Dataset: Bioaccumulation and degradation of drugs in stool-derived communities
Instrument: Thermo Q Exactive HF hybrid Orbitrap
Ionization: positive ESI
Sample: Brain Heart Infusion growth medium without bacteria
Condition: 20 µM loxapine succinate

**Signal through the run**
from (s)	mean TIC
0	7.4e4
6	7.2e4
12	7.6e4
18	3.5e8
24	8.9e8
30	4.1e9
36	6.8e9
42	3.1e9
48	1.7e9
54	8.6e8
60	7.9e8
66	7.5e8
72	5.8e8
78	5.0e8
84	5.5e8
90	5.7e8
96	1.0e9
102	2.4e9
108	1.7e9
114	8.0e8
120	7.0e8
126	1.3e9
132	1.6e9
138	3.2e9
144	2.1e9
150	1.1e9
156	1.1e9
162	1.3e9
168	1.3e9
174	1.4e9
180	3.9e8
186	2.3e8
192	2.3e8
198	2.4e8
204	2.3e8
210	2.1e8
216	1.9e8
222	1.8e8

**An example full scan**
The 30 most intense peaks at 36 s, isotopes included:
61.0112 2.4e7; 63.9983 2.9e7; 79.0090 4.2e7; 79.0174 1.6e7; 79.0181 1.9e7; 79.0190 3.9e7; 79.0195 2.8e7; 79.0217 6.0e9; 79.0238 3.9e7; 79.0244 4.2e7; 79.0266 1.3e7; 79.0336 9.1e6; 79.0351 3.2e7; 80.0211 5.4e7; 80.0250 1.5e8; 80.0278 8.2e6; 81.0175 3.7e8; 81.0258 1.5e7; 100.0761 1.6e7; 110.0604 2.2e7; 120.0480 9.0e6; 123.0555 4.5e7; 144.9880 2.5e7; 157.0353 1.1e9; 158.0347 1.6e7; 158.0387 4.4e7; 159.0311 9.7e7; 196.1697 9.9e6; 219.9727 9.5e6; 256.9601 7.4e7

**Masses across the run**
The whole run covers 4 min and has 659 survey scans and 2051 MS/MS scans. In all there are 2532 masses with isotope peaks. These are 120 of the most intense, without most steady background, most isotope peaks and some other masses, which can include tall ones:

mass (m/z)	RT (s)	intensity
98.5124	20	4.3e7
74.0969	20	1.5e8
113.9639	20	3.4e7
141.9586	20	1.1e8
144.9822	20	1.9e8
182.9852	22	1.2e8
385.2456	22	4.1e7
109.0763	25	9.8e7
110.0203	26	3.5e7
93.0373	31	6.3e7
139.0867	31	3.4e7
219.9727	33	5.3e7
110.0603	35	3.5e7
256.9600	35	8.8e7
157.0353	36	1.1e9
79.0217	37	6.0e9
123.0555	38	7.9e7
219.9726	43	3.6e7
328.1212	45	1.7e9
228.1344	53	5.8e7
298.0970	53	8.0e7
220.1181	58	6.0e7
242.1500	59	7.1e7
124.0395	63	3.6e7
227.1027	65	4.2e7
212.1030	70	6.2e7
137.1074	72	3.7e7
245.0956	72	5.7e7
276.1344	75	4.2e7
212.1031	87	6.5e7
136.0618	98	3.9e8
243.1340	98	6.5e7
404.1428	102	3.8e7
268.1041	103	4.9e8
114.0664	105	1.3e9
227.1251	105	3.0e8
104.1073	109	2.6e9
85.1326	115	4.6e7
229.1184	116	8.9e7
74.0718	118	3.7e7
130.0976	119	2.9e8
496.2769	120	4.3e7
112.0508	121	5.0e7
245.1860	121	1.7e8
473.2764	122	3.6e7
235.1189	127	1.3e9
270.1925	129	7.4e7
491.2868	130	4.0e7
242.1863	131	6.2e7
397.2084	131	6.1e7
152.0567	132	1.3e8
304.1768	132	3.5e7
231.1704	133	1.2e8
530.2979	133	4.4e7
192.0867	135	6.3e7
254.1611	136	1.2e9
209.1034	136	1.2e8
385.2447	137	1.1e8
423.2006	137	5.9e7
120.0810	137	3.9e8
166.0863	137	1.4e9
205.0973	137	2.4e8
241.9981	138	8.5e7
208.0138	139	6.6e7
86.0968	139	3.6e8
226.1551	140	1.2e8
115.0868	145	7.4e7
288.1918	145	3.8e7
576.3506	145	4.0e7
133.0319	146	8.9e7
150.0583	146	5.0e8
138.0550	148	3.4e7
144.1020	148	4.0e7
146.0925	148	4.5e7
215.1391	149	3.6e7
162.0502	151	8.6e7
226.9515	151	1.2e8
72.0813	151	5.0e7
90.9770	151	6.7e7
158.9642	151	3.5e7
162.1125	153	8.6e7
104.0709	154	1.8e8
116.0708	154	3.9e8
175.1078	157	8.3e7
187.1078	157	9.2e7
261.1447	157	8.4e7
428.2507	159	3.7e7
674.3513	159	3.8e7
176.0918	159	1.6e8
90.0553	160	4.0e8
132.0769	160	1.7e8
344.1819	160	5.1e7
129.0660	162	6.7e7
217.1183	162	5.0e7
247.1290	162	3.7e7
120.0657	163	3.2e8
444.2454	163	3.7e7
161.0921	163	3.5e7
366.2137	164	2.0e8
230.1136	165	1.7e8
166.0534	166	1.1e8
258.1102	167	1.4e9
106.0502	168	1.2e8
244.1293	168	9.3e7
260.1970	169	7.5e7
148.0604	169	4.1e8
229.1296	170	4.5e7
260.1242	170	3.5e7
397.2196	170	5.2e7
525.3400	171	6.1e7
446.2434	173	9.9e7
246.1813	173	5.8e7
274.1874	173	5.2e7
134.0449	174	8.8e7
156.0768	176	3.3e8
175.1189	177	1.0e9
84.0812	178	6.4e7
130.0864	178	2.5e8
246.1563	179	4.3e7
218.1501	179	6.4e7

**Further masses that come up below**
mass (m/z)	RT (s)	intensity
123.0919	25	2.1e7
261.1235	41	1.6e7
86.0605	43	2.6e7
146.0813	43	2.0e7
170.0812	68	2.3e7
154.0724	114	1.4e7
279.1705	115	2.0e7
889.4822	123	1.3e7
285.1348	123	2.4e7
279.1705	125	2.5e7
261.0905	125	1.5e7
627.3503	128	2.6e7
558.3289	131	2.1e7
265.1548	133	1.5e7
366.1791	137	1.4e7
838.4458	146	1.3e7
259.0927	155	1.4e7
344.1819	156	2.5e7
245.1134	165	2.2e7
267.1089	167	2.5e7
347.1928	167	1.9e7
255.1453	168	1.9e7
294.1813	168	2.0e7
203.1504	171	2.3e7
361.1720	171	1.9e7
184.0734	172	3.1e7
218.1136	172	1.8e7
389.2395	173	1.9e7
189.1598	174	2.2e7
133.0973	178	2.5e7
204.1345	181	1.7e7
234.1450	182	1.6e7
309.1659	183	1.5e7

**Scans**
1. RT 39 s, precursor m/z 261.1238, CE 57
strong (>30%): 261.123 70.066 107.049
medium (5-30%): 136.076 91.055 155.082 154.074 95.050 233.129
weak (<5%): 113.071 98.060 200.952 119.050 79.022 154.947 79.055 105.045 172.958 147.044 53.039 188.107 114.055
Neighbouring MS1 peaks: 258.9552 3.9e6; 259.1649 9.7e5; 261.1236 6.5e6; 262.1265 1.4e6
Formula C14H16N2O3, ion [M+H]+. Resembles cyclo(tyrosyl-prolyl) (O=C1C(Cc2ccc(O)cc2)N=C(O)C2CCCN12) but not peak for peak; possibly an isomer. Compound class: Organic acids and derivatives / Carboxylic acids and derivatives.
Annotated peaks:
m/z 70.066 C4H8N+ (C10H9NO3 lost)
m/z 79.055 C6H7+ (C8H10N2O3 lost)
m/z 91.055 C7H7+ (C7H10N2O3 lost)
m/z 95.050 C6H7O+ (C8H10N2O2 lost)
m/z 98.060 C5H8NO+ (C9H9NO2 lost)
m/z 105.045 C6H5N2+ (C8H12O3 lost)
m/z 107.049 C7H7O+ (C7H10N2O2 lost)
m/z 113.071 C5H9N2O+ (C9H8O2 lost)
m/z 114.055 C5H8NO2+ (C9H9NO lost)
m/z 119.050 C8H7O+ (C6H10N2O2 lost)
m/z 136.076 C8H10NO+ (C6H7NO2 lost)
m/z 147.044 C9H7O2+ (C5H10N2O lost)
m/z 154.074 C7H10N2O2+•
m/z 155.082 C7H11N2O2+ (C7H6O lost)
m/z 188.107 C12H14NO+ (C2H3NO2 lost)
m/z 233.129 C13H17N2O2+ (CO lost)
m/z 261.123 C14H17N2O3+ precursor

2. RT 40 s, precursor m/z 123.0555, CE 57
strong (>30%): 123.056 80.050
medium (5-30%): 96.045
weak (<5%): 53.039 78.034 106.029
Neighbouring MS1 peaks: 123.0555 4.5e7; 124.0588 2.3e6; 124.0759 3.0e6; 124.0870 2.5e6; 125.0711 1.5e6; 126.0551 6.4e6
C6H6N2O, seen as [M+H]+. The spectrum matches Nicotinamide, NC(=O)c1cccnc1 (MSI level 2).
Annotated peaks:
m/z 53.039 C4H5+ (C2H2N2O lost)
m/z 78.034 C5H4N+ (CH3NO lost)
m/z 80.050 C5H6N+ (HNCO lost)
m/z 96.045 C5H6NO+ (HCN lost)
m/z 106.029 C6H4NO+ (NH3 lost)
m/z 123.056 C6H7N2O+ precursor

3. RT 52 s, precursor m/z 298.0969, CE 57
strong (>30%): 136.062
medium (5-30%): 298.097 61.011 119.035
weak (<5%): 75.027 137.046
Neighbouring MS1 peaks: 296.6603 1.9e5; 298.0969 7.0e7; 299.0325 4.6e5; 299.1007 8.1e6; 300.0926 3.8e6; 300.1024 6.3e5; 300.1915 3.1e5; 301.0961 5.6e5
C11H15N5O3S, seen as [M+H]+. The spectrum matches 5'-methylthioadenosine, CSCC1OC(n2cnc3c(N)ncnc32)C(O)C1O (MSI level 2). Compound class: Nucleosides, nucleotides, and analogues / 5-deoxyribonucleosides.
Annotated peaks:
m/z 61.011 C2H5S+
m/z 75.027 C3H7S+
m/z 119.035 C5H3N4+ (C6H13NO3S lost)
m/z 136.062 C5H6N5+ protonated adenine
m/z 137.046 C5H5N4O+ (C6H11NO2S lost)
m/z 298.097 C11H16N5O3S+ precursor

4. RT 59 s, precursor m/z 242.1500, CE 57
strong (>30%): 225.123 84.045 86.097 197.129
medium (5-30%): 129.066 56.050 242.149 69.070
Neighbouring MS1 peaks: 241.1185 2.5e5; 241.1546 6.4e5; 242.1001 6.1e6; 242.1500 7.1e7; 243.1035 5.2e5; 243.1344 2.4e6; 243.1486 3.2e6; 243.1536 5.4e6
[M+H]+ of C11H19N3O3; a weak lead is CC(C)CC1NC(=O)C(CCC(N)=O)NC1=O or something close to it. Likely class: Carboxylic acids and derivatives.
Annotated peaks:
m/z 56.050 C3H6N+ (C8H14N2O3 lost)
m/z 69.070 C5H9+ (C6H11N3O3 lost)
m/z 84.045 C4H6NO+ (C7H14N2O2 lost)
m/z 86.097 C5H12N+ (C6H8N2O3 lost)
m/z 129.066 C5H9N2O2+ (C6H11NO lost)
m/z 197.129 C10H17N2O2+ (CH3NO lost)
m/z 225.123 C11H17N2O3+ (NH3 lost)
m/z 242.149 C11H20N3O3+ precursor

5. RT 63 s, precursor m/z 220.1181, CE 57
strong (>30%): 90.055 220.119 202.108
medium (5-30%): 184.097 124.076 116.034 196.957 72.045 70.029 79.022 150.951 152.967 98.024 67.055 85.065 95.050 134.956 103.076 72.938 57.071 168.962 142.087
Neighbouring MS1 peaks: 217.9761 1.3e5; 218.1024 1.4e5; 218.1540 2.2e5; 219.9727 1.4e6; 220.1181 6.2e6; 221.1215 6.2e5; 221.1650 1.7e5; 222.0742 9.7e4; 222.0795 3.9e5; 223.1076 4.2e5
Formula C9H17NO5, ion [M+H]+. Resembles pantothenic acid (CC(C)(CO)C(O)C(=O)NCCC(=O)O) but not peak for peak; possibly an isomer.
Annotated peaks:
m/z 57.071 C4H9+ (C5H9NO5 lost)
m/z 67.055 C5H7+ (C4H11NO5 lost)
m/z 70.029 C3H4NO+ (C6H14O4 lost)
m/z 72.045 C3H6NO+ (C6H12O4 lost)
m/z 85.065 C5H9O+ (C4H9NO4 lost)
m/z 90.055 C3H8NO2+ (C6H10O3 lost)
m/z 95.050 C6H7O+
m/z 98.024 C4H4NO2+
m/z 103.076 C5H11O2+ (C4H7NO3 lost)
m/z 116.034 C4H6NO3+ (C5H12O2 lost)
m/z 124.076 C7H10NO+
m/z 142.087 C7H12NO2+ (C2H6O3 lost)
m/z 184.097 C9H14NO3+ (2 H2O lost)
m/z 202.108 C9H16NO4+ (H2O lost)
m/z 220.119 C9H18NO5+ precursor

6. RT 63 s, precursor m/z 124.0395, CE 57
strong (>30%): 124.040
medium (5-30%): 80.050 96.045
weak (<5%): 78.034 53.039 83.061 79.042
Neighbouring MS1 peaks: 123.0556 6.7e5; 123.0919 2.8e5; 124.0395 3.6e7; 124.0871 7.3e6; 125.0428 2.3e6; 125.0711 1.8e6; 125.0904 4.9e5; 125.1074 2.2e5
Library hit: nicotinic acid; C6H5NO2; [M+H]+; C(=O)(O)c1cccnc1. Alternative with the same formula: Isonicotinic acid (O=C(O)c1ccncc1).
Annotated peaks:
m/z 53.039 C4H5+ (C2HNO2 lost)
m/z 78.034 C5H4N+ (CH2O2 lost)
m/z 80.050 C5H6N+ (CO2 lost)
m/z 96.045 C5H6NO+ (CO lost)
m/z 124.040 C6H6NO2+ precursor

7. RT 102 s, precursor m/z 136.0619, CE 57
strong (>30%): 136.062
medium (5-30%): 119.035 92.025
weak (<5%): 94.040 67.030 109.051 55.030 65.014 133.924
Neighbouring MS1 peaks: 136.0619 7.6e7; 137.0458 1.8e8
Neutral formula C5H5N5 ([M+H]+); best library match Adenine, SMILES Nc1nc[nH]c2ncnc1-2. Class: Imidazopyrimidines.
Annotated peaks:
m/z 55.030 C2H3N2+ (C3H3N3 lost)
m/z 65.014 C3HN2+ (C2H5N3 lost)
m/z 67.030 C3H3N2+ (C2H3N3 lost)
m/z 92.025 C4H2N3+ (CH4N2 lost)
m/z 94.040 C4H4N3+ (CH2N2 lost)
m/z 109.051 C4H5N4+ (HCN lost)
m/z 119.035 C5H3N4+ (NH3 lost)
m/z 136.062 C5H6N5+ precursor

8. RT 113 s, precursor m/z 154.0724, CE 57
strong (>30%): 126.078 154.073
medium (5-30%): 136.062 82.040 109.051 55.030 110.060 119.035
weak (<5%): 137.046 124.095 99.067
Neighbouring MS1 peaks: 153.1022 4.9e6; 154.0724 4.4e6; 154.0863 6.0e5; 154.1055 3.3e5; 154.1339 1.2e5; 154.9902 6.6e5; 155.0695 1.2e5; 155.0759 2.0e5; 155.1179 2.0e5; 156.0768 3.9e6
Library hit: Nc1ncnc(N)c1NC=O; C5H7N5O; [M+H]+. (Organoheterocyclic compounds / Diazines).
Annotated peaks:
m/z 55.030 C2H3N2+ (C3H5N3O lost)
m/z 82.040 C3H4N3+ (C2H4N2O lost)
m/z 109.051 C4H5N4+ (CH3NO lost)
m/z 119.035 C5H3N4+ (H2O + NH3 lost)
m/z 136.062 C5H6N5+ (H2O lost)
m/z 137.046 C5H5N4O+ (NH3 lost)
m/z 154.073 C5H8N5O+ precursor

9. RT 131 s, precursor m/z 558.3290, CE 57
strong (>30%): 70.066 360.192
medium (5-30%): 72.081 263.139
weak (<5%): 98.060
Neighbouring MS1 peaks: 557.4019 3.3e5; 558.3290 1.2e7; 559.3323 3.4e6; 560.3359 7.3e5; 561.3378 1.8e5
Likely CC(C)C(N)C(=O)NC(C(=O)N1CCCC1C(=O)N1CCCC1C(=O)NC(Cc1ccccc1)C(=O)O)C(C)C or a close isomer (C29H43N5O6, [M+H]+).
Annotated peaks:
m/z 70.066 C4H8N+
m/z 72.081 C4H10N+
m/z 98.060 C5H8NO+
m/z 263.139 C14H19N2O3+
m/z 360.192 C19H26N3O4+ (C10H18N2O2 lost)

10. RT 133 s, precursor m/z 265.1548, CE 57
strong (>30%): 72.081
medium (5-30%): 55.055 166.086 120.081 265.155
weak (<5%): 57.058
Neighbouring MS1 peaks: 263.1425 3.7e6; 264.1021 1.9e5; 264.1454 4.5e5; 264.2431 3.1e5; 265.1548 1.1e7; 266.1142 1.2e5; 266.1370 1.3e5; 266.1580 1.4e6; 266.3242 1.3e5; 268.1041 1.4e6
Putatively Valylphenylalanine (C14H20N2O3, [M+H]+): CC(C)C(N)C(=O)NC(Cc1ccccc1)C(=O)O.
Annotated peaks:
m/z 55.055 C4H7+
m/z 72.081 C4H10N+ valine immonium
m/z 120.081 C8H10N+ phenylalanine immonium
m/z 166.086 C9H12NO2+ (piece *NC(Cc1ccccc1)C(=O)O)
m/z 265.155 C14H21N2O3+ precursor

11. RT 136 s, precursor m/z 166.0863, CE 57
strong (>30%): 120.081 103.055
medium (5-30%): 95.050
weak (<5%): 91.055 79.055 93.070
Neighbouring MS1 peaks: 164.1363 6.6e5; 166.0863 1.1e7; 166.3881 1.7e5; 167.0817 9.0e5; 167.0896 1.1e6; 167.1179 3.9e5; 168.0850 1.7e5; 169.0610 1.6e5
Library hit: Phenylalanine; C9H11NO2; [M+H]+; NC(Cc1ccccc1)C(=O)O.
Annotated peaks:
m/z 79.055 C6H7+ (piece *c1ccccc1)
m/z 91.055 C7H7+ benzyl/tropylium
m/z 93.070 C7H9+ (piece *Cc1ccccc1)
m/z 95.050 C6H7O+ (C3H5NO lost)
m/z 103.055 C8H7+ (CH5NO2 lost)
m/z 120.081 C8H10N+ phenylalanine immonium

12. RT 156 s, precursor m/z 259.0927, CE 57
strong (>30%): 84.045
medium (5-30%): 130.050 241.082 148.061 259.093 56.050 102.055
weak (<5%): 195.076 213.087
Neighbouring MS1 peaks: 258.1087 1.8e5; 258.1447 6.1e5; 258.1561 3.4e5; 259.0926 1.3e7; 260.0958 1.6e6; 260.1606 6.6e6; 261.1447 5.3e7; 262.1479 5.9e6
[M+H-H2O]+ of C10H16N2O7; a weak lead is Glu-glu, NC(CCC(=O)O)C(=O)NC(CCC(=O)O)C(=O)O or something close to it. Likely class: Carboxylic acids and derivatives.
Annotated peaks:
m/z 56.050 C3H6N+
m/z 84.045 C4H6NO+ (C6H9NO5 lost)
m/z 102.055 C4H8NO2+ (C6H7NO4 lost)
m/z 130.050 C5H8NO3+ (C5H7NO3 lost)
m/z 148.061 C5H10NO4+ (C5H5NO2 lost)
m/z 195.076 C9H11N2O3+ (CH2O2 + H2O lost)
m/z 241.082 C10H13N2O5+ (H2O lost)
m/z 259.093 C10H15N2O6+ precursor

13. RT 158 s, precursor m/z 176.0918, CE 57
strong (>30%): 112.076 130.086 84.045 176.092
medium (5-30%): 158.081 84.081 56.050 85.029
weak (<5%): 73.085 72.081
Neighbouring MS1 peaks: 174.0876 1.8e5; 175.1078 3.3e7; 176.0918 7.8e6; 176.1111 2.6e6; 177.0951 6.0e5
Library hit: CCNC(CCC(=O)O)C(=O)O; C7H13NO4; [M+H]+.
Annotated peaks:
m/z 84.045 C4H6NO+ (C3H8O3 lost)
m/z 84.081 C5H10N+ (C2H4O4 lost)
m/z 85.029 C4H5O2+ (C3H9NO2 lost)
m/z 112.076 C6H10NO+ (CH2O2 + H2O lost)
m/z 130.086 C6H12NO2+ (CH2O2 lost)
m/z 158.081 C7H12NO3+ (H2O lost)
m/z 176.092 C7H14NO4+ precursor

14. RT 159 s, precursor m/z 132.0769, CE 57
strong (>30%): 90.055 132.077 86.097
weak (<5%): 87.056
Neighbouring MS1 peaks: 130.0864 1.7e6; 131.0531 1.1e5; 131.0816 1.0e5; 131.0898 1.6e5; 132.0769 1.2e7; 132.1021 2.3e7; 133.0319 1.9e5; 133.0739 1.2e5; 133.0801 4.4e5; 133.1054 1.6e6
Likely Creatine, CN(CC(=O)O)C(=N)N (C4H9N3O2, [M+H]+). Likely class: Carboxylic acids and derivatives. The spectrum may be mixed.
Annotated peaks:
m/z 87.056 C3H7N2O+ (CH3NO lost)
m/z 90.055 C3H8NO2+ (CH2N2 lost)
m/z 132.077 C4H10N3O2+ precursor
Structure candidates for C4H9N3O2 [M+H]+, most likely first:
Creatine, CN(CC(=O)O)C(=N)N: 0.89
none of these: 0.11

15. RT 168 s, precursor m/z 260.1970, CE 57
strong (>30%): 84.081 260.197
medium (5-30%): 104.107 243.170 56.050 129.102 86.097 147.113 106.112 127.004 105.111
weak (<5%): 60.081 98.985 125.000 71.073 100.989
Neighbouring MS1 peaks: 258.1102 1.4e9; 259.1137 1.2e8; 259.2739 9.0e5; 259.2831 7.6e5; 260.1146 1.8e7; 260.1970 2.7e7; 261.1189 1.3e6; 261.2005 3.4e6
[M+H]+ of C12H25N3O3. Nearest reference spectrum H-Lys-Leu-OH, CC(C)CC(NC(=O)C(N)CCCCN)C(=O)O; the fit is partial, so an isomer is as likely. Class: Organic acids and derivatives / Carboxylic acids and derivatives.
Annotated peaks:
m/z 56.050 C3H6N+
m/z 84.081 C5H10N+ (C7H16N2O3 lost)
m/z 86.097 C5H12N+ (C7H14N2O3 lost)
m/z 129.102 C6H13N2O+ (C6H13NO2 lost)
m/z 147.113 C6H15N2O2+ (C6H11NO lost)
m/z 243.170 C12H23N2O3+ (NH3 lost)
m/z 260.197 C12H26N3O3+ precursor

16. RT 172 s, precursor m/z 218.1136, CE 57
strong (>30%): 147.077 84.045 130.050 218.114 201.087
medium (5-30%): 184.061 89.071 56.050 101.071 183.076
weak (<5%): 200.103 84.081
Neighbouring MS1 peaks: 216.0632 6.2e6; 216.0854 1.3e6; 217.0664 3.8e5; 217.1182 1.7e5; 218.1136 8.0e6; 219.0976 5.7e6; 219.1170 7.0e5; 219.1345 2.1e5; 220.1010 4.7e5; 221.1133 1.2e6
[M+H]+ of C8H15N3O4; a weak lead is Alanyl-l-glutamine, CC(N)C(=O)NC(CCC(N)=O)C(=O)O or something close to it. Likely class: Carboxylic acids and derivatives.
Annotated peaks:
m/z 56.050 C3H6N+ (C5H10N2O4 lost)
m/z 84.045 C4H6NO+ (C4H10N2O3 lost)
m/z 89.071 C3H9N2O+ (C5H7NO3 lost)
m/z 101.071 C4H9N2O+ (C4H7NO3 lost)
m/z 130.050 C5H8NO3+ (C3H8N2O lost)
m/z 147.077 C5H11N2O3+ (C3H5NO lost)
m/z 200.103 C8H14N3O3+ (H2O lost)
m/z 201.087 C8H13N2O4+ (NH3 lost)
m/z 218.114 C8H16N3O4+ precursor

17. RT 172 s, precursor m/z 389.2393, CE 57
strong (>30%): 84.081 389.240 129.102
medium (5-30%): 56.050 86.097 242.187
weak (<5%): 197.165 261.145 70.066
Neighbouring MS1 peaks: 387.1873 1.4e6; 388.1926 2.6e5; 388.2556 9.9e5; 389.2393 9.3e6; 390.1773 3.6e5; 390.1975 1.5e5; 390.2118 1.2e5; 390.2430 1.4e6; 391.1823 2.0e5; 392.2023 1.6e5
[M+H]+ of C17H32N4O6; a weak lead is Lys-Ile-Glu, CCC(C)C(NC(=O)C(N)CCCCN)C(=O)NC(CCC(=O)O)C(=O)O or something close to it. Likely class: Polypeptides.
Annotated peaks:
m/z 56.050 C3H6N+
m/z 84.081 C5H10N+
m/z 86.097 C5H12N+
m/z 129.102 C6H13N2O+
m/z 197.165 C11H21N2O+ (C6H12N2O5 lost)
m/z 242.187 C12H24N3O2+ (C5H9NO4 lost)
m/z 261.145 C11H21N2O5+ (C6H12N2O lost)
m/z 389.240 C17H33N4O6+ precursor
Structure candidates for C17H32N4O6 [M+H]+, most likely first:
Lys-Ile-Glu, CCC(C)C(NC(=O)C(N)CCCCN)C(=O)NC(CCC(=O)O)C(=O)O: 0.30
Lys-Leu-Glu, CC(C)CC(NC(=O)C(N)CCCCN)C(=O)NC(CCC(=O)O)C(=O)O: 0.11
none of these: 0.59

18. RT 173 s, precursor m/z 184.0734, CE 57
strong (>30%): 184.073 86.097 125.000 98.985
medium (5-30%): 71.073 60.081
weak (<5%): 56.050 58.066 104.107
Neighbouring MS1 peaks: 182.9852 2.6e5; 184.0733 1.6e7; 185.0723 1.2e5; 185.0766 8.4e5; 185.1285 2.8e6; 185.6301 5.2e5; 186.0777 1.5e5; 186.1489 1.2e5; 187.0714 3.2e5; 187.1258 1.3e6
C5H15NO4P, seen as [M]+. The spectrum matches Phosphocholine, C[N+](C)(C)CCOP(=O)(O)O (MSI level 2).
Annotated peaks:
m/z 56.050 C3H6N+
m/z 58.066 C3H8N+ dimethyliminium
m/z 60.081 C3H10N+ protonated trimethylamine
m/z 86.097 C5H12N+ (H3PO4 lost)
m/z 98.985 H4O4P+ (C5H11N lost)
m/z 104.107 C5H14NO+ choline
m/z 125.000 C2H6O4P+ (C3H9N lost)
m/z 184.073 C5H15NO4P+ precursor

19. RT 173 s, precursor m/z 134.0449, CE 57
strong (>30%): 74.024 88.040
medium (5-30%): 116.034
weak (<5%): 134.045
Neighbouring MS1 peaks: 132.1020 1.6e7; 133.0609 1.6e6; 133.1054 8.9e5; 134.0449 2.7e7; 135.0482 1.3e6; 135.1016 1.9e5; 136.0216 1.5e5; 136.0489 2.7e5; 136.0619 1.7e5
C4H7NO4, seen as [M+H]+; assigned to Aspartic acid, NC(CC(=O)O)C(=O)O. Likely class: Carboxylic acids and derivatives.
Annotated peaks:
m/z 74.024 C2H4NO2+ (C2H4O2 lost)
m/z 88.040 C3H6NO2+ (CH2O2 lost)
m/z 116.034 C4H6NO3+ (H2O lost)
m/z 134.045 C4H8NO4+ precursor
Structure candidates for C4H7NO4 [M+H]+, most likely first:
Aspartic acid, NC(CC(=O)O)C(=O)O: 0.97
none of these: 0.03

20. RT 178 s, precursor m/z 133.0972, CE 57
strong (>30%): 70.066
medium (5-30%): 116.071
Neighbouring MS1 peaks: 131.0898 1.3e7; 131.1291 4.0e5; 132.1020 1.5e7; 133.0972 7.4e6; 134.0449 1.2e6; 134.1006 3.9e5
Likely Ornithine, NCCCC(N)C(=O)O (C5H12N2O2, [M+H]+). Likely class: Carboxylic acids and derivatives.
Annotated peaks:
m/z 70.066 C4H8N+ (CH5NO2 lost)
m/z 116.071 C5H10NO2+ (NH3 lost)
Structure candidates for C5H12N2O2 [M+H]+, most likely first:
Ornithine, NCCCC(N)C(=O)O: 0.83
none of these: 0.17

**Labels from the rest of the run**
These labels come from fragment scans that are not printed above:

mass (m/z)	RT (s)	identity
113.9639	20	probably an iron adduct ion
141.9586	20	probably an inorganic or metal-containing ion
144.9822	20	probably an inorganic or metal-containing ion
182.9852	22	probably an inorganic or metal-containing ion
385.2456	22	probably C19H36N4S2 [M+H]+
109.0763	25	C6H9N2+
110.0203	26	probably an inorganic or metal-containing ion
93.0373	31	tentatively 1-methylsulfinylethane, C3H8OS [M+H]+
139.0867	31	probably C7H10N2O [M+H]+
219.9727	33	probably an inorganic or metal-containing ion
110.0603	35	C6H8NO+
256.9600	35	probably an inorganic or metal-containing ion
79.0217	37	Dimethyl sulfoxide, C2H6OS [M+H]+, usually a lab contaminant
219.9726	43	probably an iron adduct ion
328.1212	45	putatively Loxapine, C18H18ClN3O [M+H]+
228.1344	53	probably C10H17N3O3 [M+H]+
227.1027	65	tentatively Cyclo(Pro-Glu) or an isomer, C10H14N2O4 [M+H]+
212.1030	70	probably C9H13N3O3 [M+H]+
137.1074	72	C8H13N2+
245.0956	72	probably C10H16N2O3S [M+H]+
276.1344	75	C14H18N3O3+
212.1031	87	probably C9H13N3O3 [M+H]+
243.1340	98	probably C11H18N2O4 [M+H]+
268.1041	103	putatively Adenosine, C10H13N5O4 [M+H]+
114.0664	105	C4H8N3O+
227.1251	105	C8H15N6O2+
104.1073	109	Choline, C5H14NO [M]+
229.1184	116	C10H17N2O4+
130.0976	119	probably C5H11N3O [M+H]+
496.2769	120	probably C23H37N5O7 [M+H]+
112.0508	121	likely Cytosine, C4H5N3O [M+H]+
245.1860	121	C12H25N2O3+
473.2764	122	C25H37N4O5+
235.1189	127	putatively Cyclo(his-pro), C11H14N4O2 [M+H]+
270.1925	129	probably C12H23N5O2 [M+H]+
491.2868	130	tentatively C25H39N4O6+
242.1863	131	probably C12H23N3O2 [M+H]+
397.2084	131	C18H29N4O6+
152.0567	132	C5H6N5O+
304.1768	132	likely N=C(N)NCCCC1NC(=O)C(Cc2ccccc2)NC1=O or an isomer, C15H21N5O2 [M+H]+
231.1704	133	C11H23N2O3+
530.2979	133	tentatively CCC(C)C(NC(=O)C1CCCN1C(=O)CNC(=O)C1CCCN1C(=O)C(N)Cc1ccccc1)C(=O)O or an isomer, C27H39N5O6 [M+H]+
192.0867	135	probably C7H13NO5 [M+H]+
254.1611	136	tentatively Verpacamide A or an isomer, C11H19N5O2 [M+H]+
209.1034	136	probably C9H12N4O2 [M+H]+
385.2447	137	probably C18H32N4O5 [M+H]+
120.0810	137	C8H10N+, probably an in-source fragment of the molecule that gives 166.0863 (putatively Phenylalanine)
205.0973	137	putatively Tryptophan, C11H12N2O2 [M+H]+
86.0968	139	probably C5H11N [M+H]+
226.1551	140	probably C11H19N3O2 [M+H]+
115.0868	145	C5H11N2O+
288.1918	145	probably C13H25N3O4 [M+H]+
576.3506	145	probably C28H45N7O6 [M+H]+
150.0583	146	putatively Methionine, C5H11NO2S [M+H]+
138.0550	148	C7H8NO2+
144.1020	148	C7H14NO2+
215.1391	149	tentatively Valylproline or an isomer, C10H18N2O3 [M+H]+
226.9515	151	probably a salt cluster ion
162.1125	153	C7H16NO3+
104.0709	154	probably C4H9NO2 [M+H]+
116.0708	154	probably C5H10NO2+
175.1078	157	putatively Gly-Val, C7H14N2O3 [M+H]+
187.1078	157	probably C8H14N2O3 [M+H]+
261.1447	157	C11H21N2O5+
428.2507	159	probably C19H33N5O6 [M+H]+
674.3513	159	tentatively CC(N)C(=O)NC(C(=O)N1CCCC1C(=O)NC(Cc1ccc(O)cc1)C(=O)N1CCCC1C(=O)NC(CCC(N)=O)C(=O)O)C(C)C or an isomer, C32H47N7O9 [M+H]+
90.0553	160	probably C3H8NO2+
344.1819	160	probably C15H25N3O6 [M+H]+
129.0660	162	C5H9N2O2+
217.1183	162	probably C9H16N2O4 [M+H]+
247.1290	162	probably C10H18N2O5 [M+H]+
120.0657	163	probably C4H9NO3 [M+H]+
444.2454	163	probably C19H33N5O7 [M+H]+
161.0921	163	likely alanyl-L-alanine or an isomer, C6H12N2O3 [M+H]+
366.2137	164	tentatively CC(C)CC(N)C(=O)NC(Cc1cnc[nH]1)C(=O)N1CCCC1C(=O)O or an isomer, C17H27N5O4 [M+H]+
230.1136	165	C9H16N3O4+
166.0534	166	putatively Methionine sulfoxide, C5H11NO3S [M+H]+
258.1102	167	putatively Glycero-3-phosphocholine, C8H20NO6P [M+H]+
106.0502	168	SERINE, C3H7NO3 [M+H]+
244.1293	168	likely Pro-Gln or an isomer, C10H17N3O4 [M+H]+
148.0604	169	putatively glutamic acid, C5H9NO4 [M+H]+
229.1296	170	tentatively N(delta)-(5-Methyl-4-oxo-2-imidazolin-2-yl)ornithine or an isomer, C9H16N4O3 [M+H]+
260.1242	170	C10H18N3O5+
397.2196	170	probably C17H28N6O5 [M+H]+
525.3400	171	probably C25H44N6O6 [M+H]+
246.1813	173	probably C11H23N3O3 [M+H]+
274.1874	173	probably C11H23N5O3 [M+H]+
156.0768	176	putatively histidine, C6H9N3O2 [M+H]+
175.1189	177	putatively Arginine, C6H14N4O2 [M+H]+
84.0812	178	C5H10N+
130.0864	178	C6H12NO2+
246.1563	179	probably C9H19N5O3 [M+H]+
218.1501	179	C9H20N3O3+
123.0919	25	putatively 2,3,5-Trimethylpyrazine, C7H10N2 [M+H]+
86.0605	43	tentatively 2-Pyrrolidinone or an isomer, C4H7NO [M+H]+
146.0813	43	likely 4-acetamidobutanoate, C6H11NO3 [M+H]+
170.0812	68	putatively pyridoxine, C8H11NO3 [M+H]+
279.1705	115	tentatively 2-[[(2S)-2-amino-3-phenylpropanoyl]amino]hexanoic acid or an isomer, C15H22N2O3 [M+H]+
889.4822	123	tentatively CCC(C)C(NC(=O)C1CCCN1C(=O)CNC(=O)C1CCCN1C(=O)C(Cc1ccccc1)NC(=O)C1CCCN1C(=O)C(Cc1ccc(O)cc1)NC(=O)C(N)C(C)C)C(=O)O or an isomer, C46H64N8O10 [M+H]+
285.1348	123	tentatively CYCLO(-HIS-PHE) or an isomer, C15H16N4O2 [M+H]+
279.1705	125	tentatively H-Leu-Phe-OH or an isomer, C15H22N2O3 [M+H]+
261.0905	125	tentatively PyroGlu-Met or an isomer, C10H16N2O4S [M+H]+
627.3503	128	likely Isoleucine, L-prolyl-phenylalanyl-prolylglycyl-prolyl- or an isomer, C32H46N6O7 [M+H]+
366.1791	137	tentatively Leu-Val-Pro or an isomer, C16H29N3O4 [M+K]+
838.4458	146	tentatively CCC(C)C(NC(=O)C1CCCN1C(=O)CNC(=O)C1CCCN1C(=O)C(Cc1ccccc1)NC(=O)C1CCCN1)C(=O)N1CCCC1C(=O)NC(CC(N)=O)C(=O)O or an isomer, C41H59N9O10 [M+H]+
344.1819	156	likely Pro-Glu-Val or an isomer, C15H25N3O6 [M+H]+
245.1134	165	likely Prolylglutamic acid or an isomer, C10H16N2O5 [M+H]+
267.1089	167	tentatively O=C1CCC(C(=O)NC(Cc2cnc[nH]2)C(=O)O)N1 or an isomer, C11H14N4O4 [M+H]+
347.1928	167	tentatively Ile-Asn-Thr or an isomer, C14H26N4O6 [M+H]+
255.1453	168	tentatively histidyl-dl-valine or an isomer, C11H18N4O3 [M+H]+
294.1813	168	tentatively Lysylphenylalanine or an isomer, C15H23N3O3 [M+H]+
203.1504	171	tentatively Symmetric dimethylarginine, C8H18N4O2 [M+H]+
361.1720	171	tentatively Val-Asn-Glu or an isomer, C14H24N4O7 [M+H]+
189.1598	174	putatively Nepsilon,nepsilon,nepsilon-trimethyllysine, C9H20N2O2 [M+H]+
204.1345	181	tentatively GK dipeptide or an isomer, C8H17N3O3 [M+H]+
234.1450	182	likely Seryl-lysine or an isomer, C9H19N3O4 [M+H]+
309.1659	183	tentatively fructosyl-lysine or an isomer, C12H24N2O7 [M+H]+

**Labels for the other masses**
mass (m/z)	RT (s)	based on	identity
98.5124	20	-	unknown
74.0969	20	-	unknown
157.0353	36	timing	probably [2M+H]+ of the molecule that gives 79.0217 (Dimethyl sulfoxide), usually a lab contaminant
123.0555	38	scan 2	putatively Nicotinamide, C6H6N2O [M+H]+
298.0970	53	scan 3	putatively 5'-methylthioadenosine, C11H15N5O3S [M+H]+
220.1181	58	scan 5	tentatively pantothenic acid or an isomer, C9H17NO5 [M+H]+
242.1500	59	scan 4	tentatively CC(C)CC1NC(=O)C(CCC(N)=O)NC1=O or an isomer, C11H19N3O3 [M+H]+
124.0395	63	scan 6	putatively nicotinic acid or an isomer, C6H5NO2 [M+H]+
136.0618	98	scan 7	putatively Adenine, C5H5N5 [M+H]+
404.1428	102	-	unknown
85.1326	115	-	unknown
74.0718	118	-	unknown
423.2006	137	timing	probably [M+K]+ of the molecule that gives 385.2447 (C18H32N4O5)
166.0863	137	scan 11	putatively Phenylalanine, C9H11NO2 [M+H]+
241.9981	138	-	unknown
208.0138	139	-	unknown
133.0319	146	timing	probably [M+H-NH3]+ of the molecule that gives 150.0583 (putatively Methionine)
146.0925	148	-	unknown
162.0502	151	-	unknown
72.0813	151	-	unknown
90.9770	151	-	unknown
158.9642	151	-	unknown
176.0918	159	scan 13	putatively CCNC(CCC(=O)O)C(=O)O, C7H13NO4 [M+H]+
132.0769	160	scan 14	likely Creatine, C4H9N3O2 [M+H]+ (the spectrum may be mixed)
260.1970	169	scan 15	tentatively H-Lys-Leu-OH or an isomer, C12H25N3O3 [M+H]+
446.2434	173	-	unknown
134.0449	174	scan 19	Aspartic acid, C4H7NO4 [M+H]+
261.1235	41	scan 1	tentatively cyclo(tyrosyl-prolyl) or an isomer, C14H16N2O3 [M+H]+
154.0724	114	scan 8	putatively Nc1ncnc(N)c1NC=O, C5H7N5O [M+H]+
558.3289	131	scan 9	likely CC(C)C(N)C(=O)NC(C(=O)N1CCCC1C(=O)N1CCCC1C(=O)NC(Cc1ccccc1)C(=O)O)C(C)C or an isomer, C29H43N5O6 [M+H]+
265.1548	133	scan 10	putatively Valylphenylalanine, C14H20N2O3 [M+H]+
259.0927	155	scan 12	tentatively Glu-glu or an isomer, C10H16N2O7 [M+H-H2O]+
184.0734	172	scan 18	putatively Phosphocholine, C5H15NO4P [M]+
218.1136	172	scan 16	tentatively Alanyl-l-glutamine or an isomer, C8H15N3O4 [M+H]+
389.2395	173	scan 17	tentatively Lys-Ile-Glu or an isomer, C17H32N4O6 [M+H]+
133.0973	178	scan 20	likely Ornithine, C5H12N2O2 [M+H]+

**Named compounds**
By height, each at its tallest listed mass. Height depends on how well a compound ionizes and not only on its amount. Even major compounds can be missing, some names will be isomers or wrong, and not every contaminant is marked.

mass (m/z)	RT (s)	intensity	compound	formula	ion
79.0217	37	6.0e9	Dimethyl sulfoxide, usually a lab contaminant	C2H6OS	[M+H]+
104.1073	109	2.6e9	Choline	C5H14NO	[M]+
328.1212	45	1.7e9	putatively Loxapine	C18H18ClN3O	[M+H]+
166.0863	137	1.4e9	putatively Phenylalanine	C9H11NO2	[M+H]+
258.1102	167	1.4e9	putatively Glycero-3-phosphocholine	C8H20NO6P	[M+H]+
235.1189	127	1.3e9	putatively Cyclo(his-pro)	C11H14N4O2	[M+H]+
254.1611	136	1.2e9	tentatively Verpacamide A or an isomer	C11H19N5O2	[M+H]+
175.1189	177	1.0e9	putatively Arginine	C6H14N4O2	[M+H]+
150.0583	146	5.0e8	putatively Methionine	C5H11NO2S	[M+H]+
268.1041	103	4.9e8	putatively Adenosine	C10H13N5O4	[M+H]+
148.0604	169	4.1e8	putatively glutamic acid	C5H9NO4	[M+H]+
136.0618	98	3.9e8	putatively Adenine	C5H5N5	[M+H]+
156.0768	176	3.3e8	putatively histidine	C6H9N3O2	[M+H]+
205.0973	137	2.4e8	putatively Tryptophan	C11H12N2O2	[M+H]+
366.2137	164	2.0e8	tentatively CC(C)CC(N)C(=O)NC(Cc1cnc[nH]1)C(=O)N1CCCC1C(=O)O or an isomer	C17H27N5O4	[M+H]+
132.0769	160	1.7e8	likely Creatine (the spectrum may be mixed)	C4H9N3O2	[M+H]+
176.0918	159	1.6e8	putatively CCNC(CCC(=O)O)C(=O)O	C7H13NO4	[M+H]+
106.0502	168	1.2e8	SERINE	C3H7NO3	[M+H]+
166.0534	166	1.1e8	putatively Methionine sulfoxide	C5H11NO3S	[M+H]+
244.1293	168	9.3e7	likely Pro-Gln or an isomer	C10H17N3O4	[M+H]+
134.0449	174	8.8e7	Aspartic acid	C4H7NO4	[M+H]+
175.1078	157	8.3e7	putatively Gly-Val	C7H14N2O3	[M+H]+
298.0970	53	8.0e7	putatively 5'-methylthioadenosine	C11H15N5O3S	[M+H]+
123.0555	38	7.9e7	putatively Nicotinamide	C6H6N2O	[M+H]+
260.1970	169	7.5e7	tentatively H-Lys-Leu-OH or an isomer	C12H25N3O3	[M+H]+
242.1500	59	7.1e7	tentatively CC(C)CC1NC(=O)C(CCC(N)=O)NC1=O or an isomer	C11H19N3O3	[M+H]+
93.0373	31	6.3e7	tentatively 1-methylsulfinylethane	C3H8OS	[M+H]+
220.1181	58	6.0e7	tentatively pantothenic acid or an isomer	C9H17NO5	[M+H]+
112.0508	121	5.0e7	likely Cytosine	C4H5N3O	[M+H]+
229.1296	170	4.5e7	tentatively N(delta)-(5-Methyl-4-oxo-2-imidazolin-2-yl)ornithine or an isomer	C9H16N4O3	[M+H]+
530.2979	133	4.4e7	tentatively CCC(C)C(NC(=O)C1CCCN1C(=O)CNC(=O)C1CCCN1C(=O)C(N)Cc1ccccc1)C(=O)O or an isomer	C27H39N5O6	[M+H]+
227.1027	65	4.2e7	tentatively Cyclo(Pro-Glu) or an isomer	C10H14N2O4	[M+H]+
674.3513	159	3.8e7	tentatively CC(N)C(=O)NC(C(=O)N1CCCC1C(=O)NC(Cc1ccc(O)cc1)C(=O)N1CCCC1C(=O)NC(CCC(N)=O)C(=O)O)C(C)C or an isomer	C32H47N7O9	[M+H]+
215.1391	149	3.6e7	tentatively Valylproline or an isomer	C10H18N2O3	[M+H]+
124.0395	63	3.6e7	putatively nicotinic acid or an isomer	C6H5NO2	[M+H]+
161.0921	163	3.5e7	likely alanyl-L-alanine or an isomer	C6H12N2O3	[M+H]+
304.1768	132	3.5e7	likely N=C(N)NCCCC1NC(=O)C(Cc2ccccc2)NC1=O or an isomer	C15H21N5O2	[M+H]+
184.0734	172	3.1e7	putatively Phosphocholine	C5H15NO4P	[M]+
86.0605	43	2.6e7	tentatively 2-Pyrrolidinone or an isomer	C4H7NO	[M+H]+
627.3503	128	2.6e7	likely Isoleucine, L-prolyl-phenylalanyl-prolylglycyl-prolyl- or an isomer	C32H46N6O7	[M+H]+
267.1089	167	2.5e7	tentatively O=C1CCC(C(=O)NC(Cc2cnc[nH]2)C(=O)O)N1 or an isomer	C11H14N4O4	[M+H]+
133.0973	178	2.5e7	likely Ornithine	C5H12N2O2	[M+H]+
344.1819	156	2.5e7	likely Pro-Glu-Val or an isomer	C15H25N3O6	[M+H]+
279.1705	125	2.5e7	tentatively H-Leu-Phe-OH or an isomer	C15H22N2O3	[M+H]+
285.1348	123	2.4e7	tentatively CYCLO(-HIS-PHE) or an isomer	C15H16N4O2	[M+H]+
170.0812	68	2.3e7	putatively pyridoxine	C8H11NO3	[M+H]+
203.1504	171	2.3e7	tentatively Symmetric dimethylarginine	C8H18N4O2	[M+H]+
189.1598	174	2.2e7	putatively Nepsilon,nepsilon,nepsilon-trimethyllysine	C9H20N2O2	[M+H]+
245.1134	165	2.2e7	likely Prolylglutamic acid or an isomer	C10H16N2O5	[M+H]+
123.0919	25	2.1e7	putatively 2,3,5-Trimethylpyrazine	C7H10N2	[M+H]+
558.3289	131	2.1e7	likely CC(C)C(N)C(=O)NC(C(=O)N1CCCC1C(=O)N1CCCC1C(=O)NC(Cc1ccccc1)C(=O)O)C(C)C or an isomer	C29H43N5O6	[M+H]+
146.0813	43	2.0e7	likely 4-acetamidobutanoate	C6H11NO3	[M+H]+
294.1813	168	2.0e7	tentatively Lysylphenylalanine or an isomer	C15H23N3O3	[M+H]+
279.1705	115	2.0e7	tentatively 2-[[(2S)-2-amino-3-phenylpropanoyl]amino]hexanoic acid or an isomer	C15H22N2O3	[M+H]+
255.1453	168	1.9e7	tentatively histidyl-dl-valine or an isomer	C11H18N4O3	[M+H]+
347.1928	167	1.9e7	tentatively Ile-Asn-Thr or an isomer	C14H26N4O6	[M+H]+
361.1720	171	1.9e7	tentatively Val-Asn-Glu or an isomer	C14H24N4O7	[M+H]+
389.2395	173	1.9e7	tentatively Lys-Ile-Glu or an isomer	C17H32N4O6	[M+H]+
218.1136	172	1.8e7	tentatively Alanyl-l-glutamine or an isomer	C8H15N3O4	[M+H]+
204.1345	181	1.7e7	tentatively GK dipeptide or an isomer	C8H17N3O3	[M+H]+
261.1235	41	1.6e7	tentatively cyclo(tyrosyl-prolyl) or an isomer	C14H16N2O3	[M+H]+
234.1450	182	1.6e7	likely Seryl-lysine or an isomer	C9H19N3O4	[M+H]+
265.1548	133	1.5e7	putatively Valylphenylalanine	C14H20N2O3	[M+H]+
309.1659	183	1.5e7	tentatively fructosyl-lysine or an isomer	C12H24N2O7	[M+H]+
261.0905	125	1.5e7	tentatively PyroGlu-Met or an isomer	C10H16N2O4S	[M+H]+
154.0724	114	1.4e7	putatively Nc1ncnc(N)c1NC=O	C5H7N5O	[M+H]+
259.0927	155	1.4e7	tentatively Glu-glu or an isomer	C10H16N2O7	[M+H-H2O]+
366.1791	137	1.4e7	tentatively Leu-Val-Pro or an isomer	C16H29N3O4	[M+K]+
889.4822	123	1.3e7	tentatively CCC(C)C(NC(=O)C1CCCN1C(=O)CNC(=O)C1CCCN1C(=O)C(Cc1ccccc1)NC(=O)C1CCCN1C(=O)C(Cc1ccc(O)cc1)NC(=O)C(N)C(C)C)C(=O)O or an isomer	C46H64N8O10	[M+H]+
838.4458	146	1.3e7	tentatively CCC(C)C(NC(=O)C1CCCN1C(=O)CNC(=O)C1CCCN1C(=O)C(Cc1ccccc1)NC(=O)C1CCCN1)C(=O)N1CCCC1C(=O)NC(CC(N)=O)C(=O)O or an isomer	C41H59N9O10	[M+H]+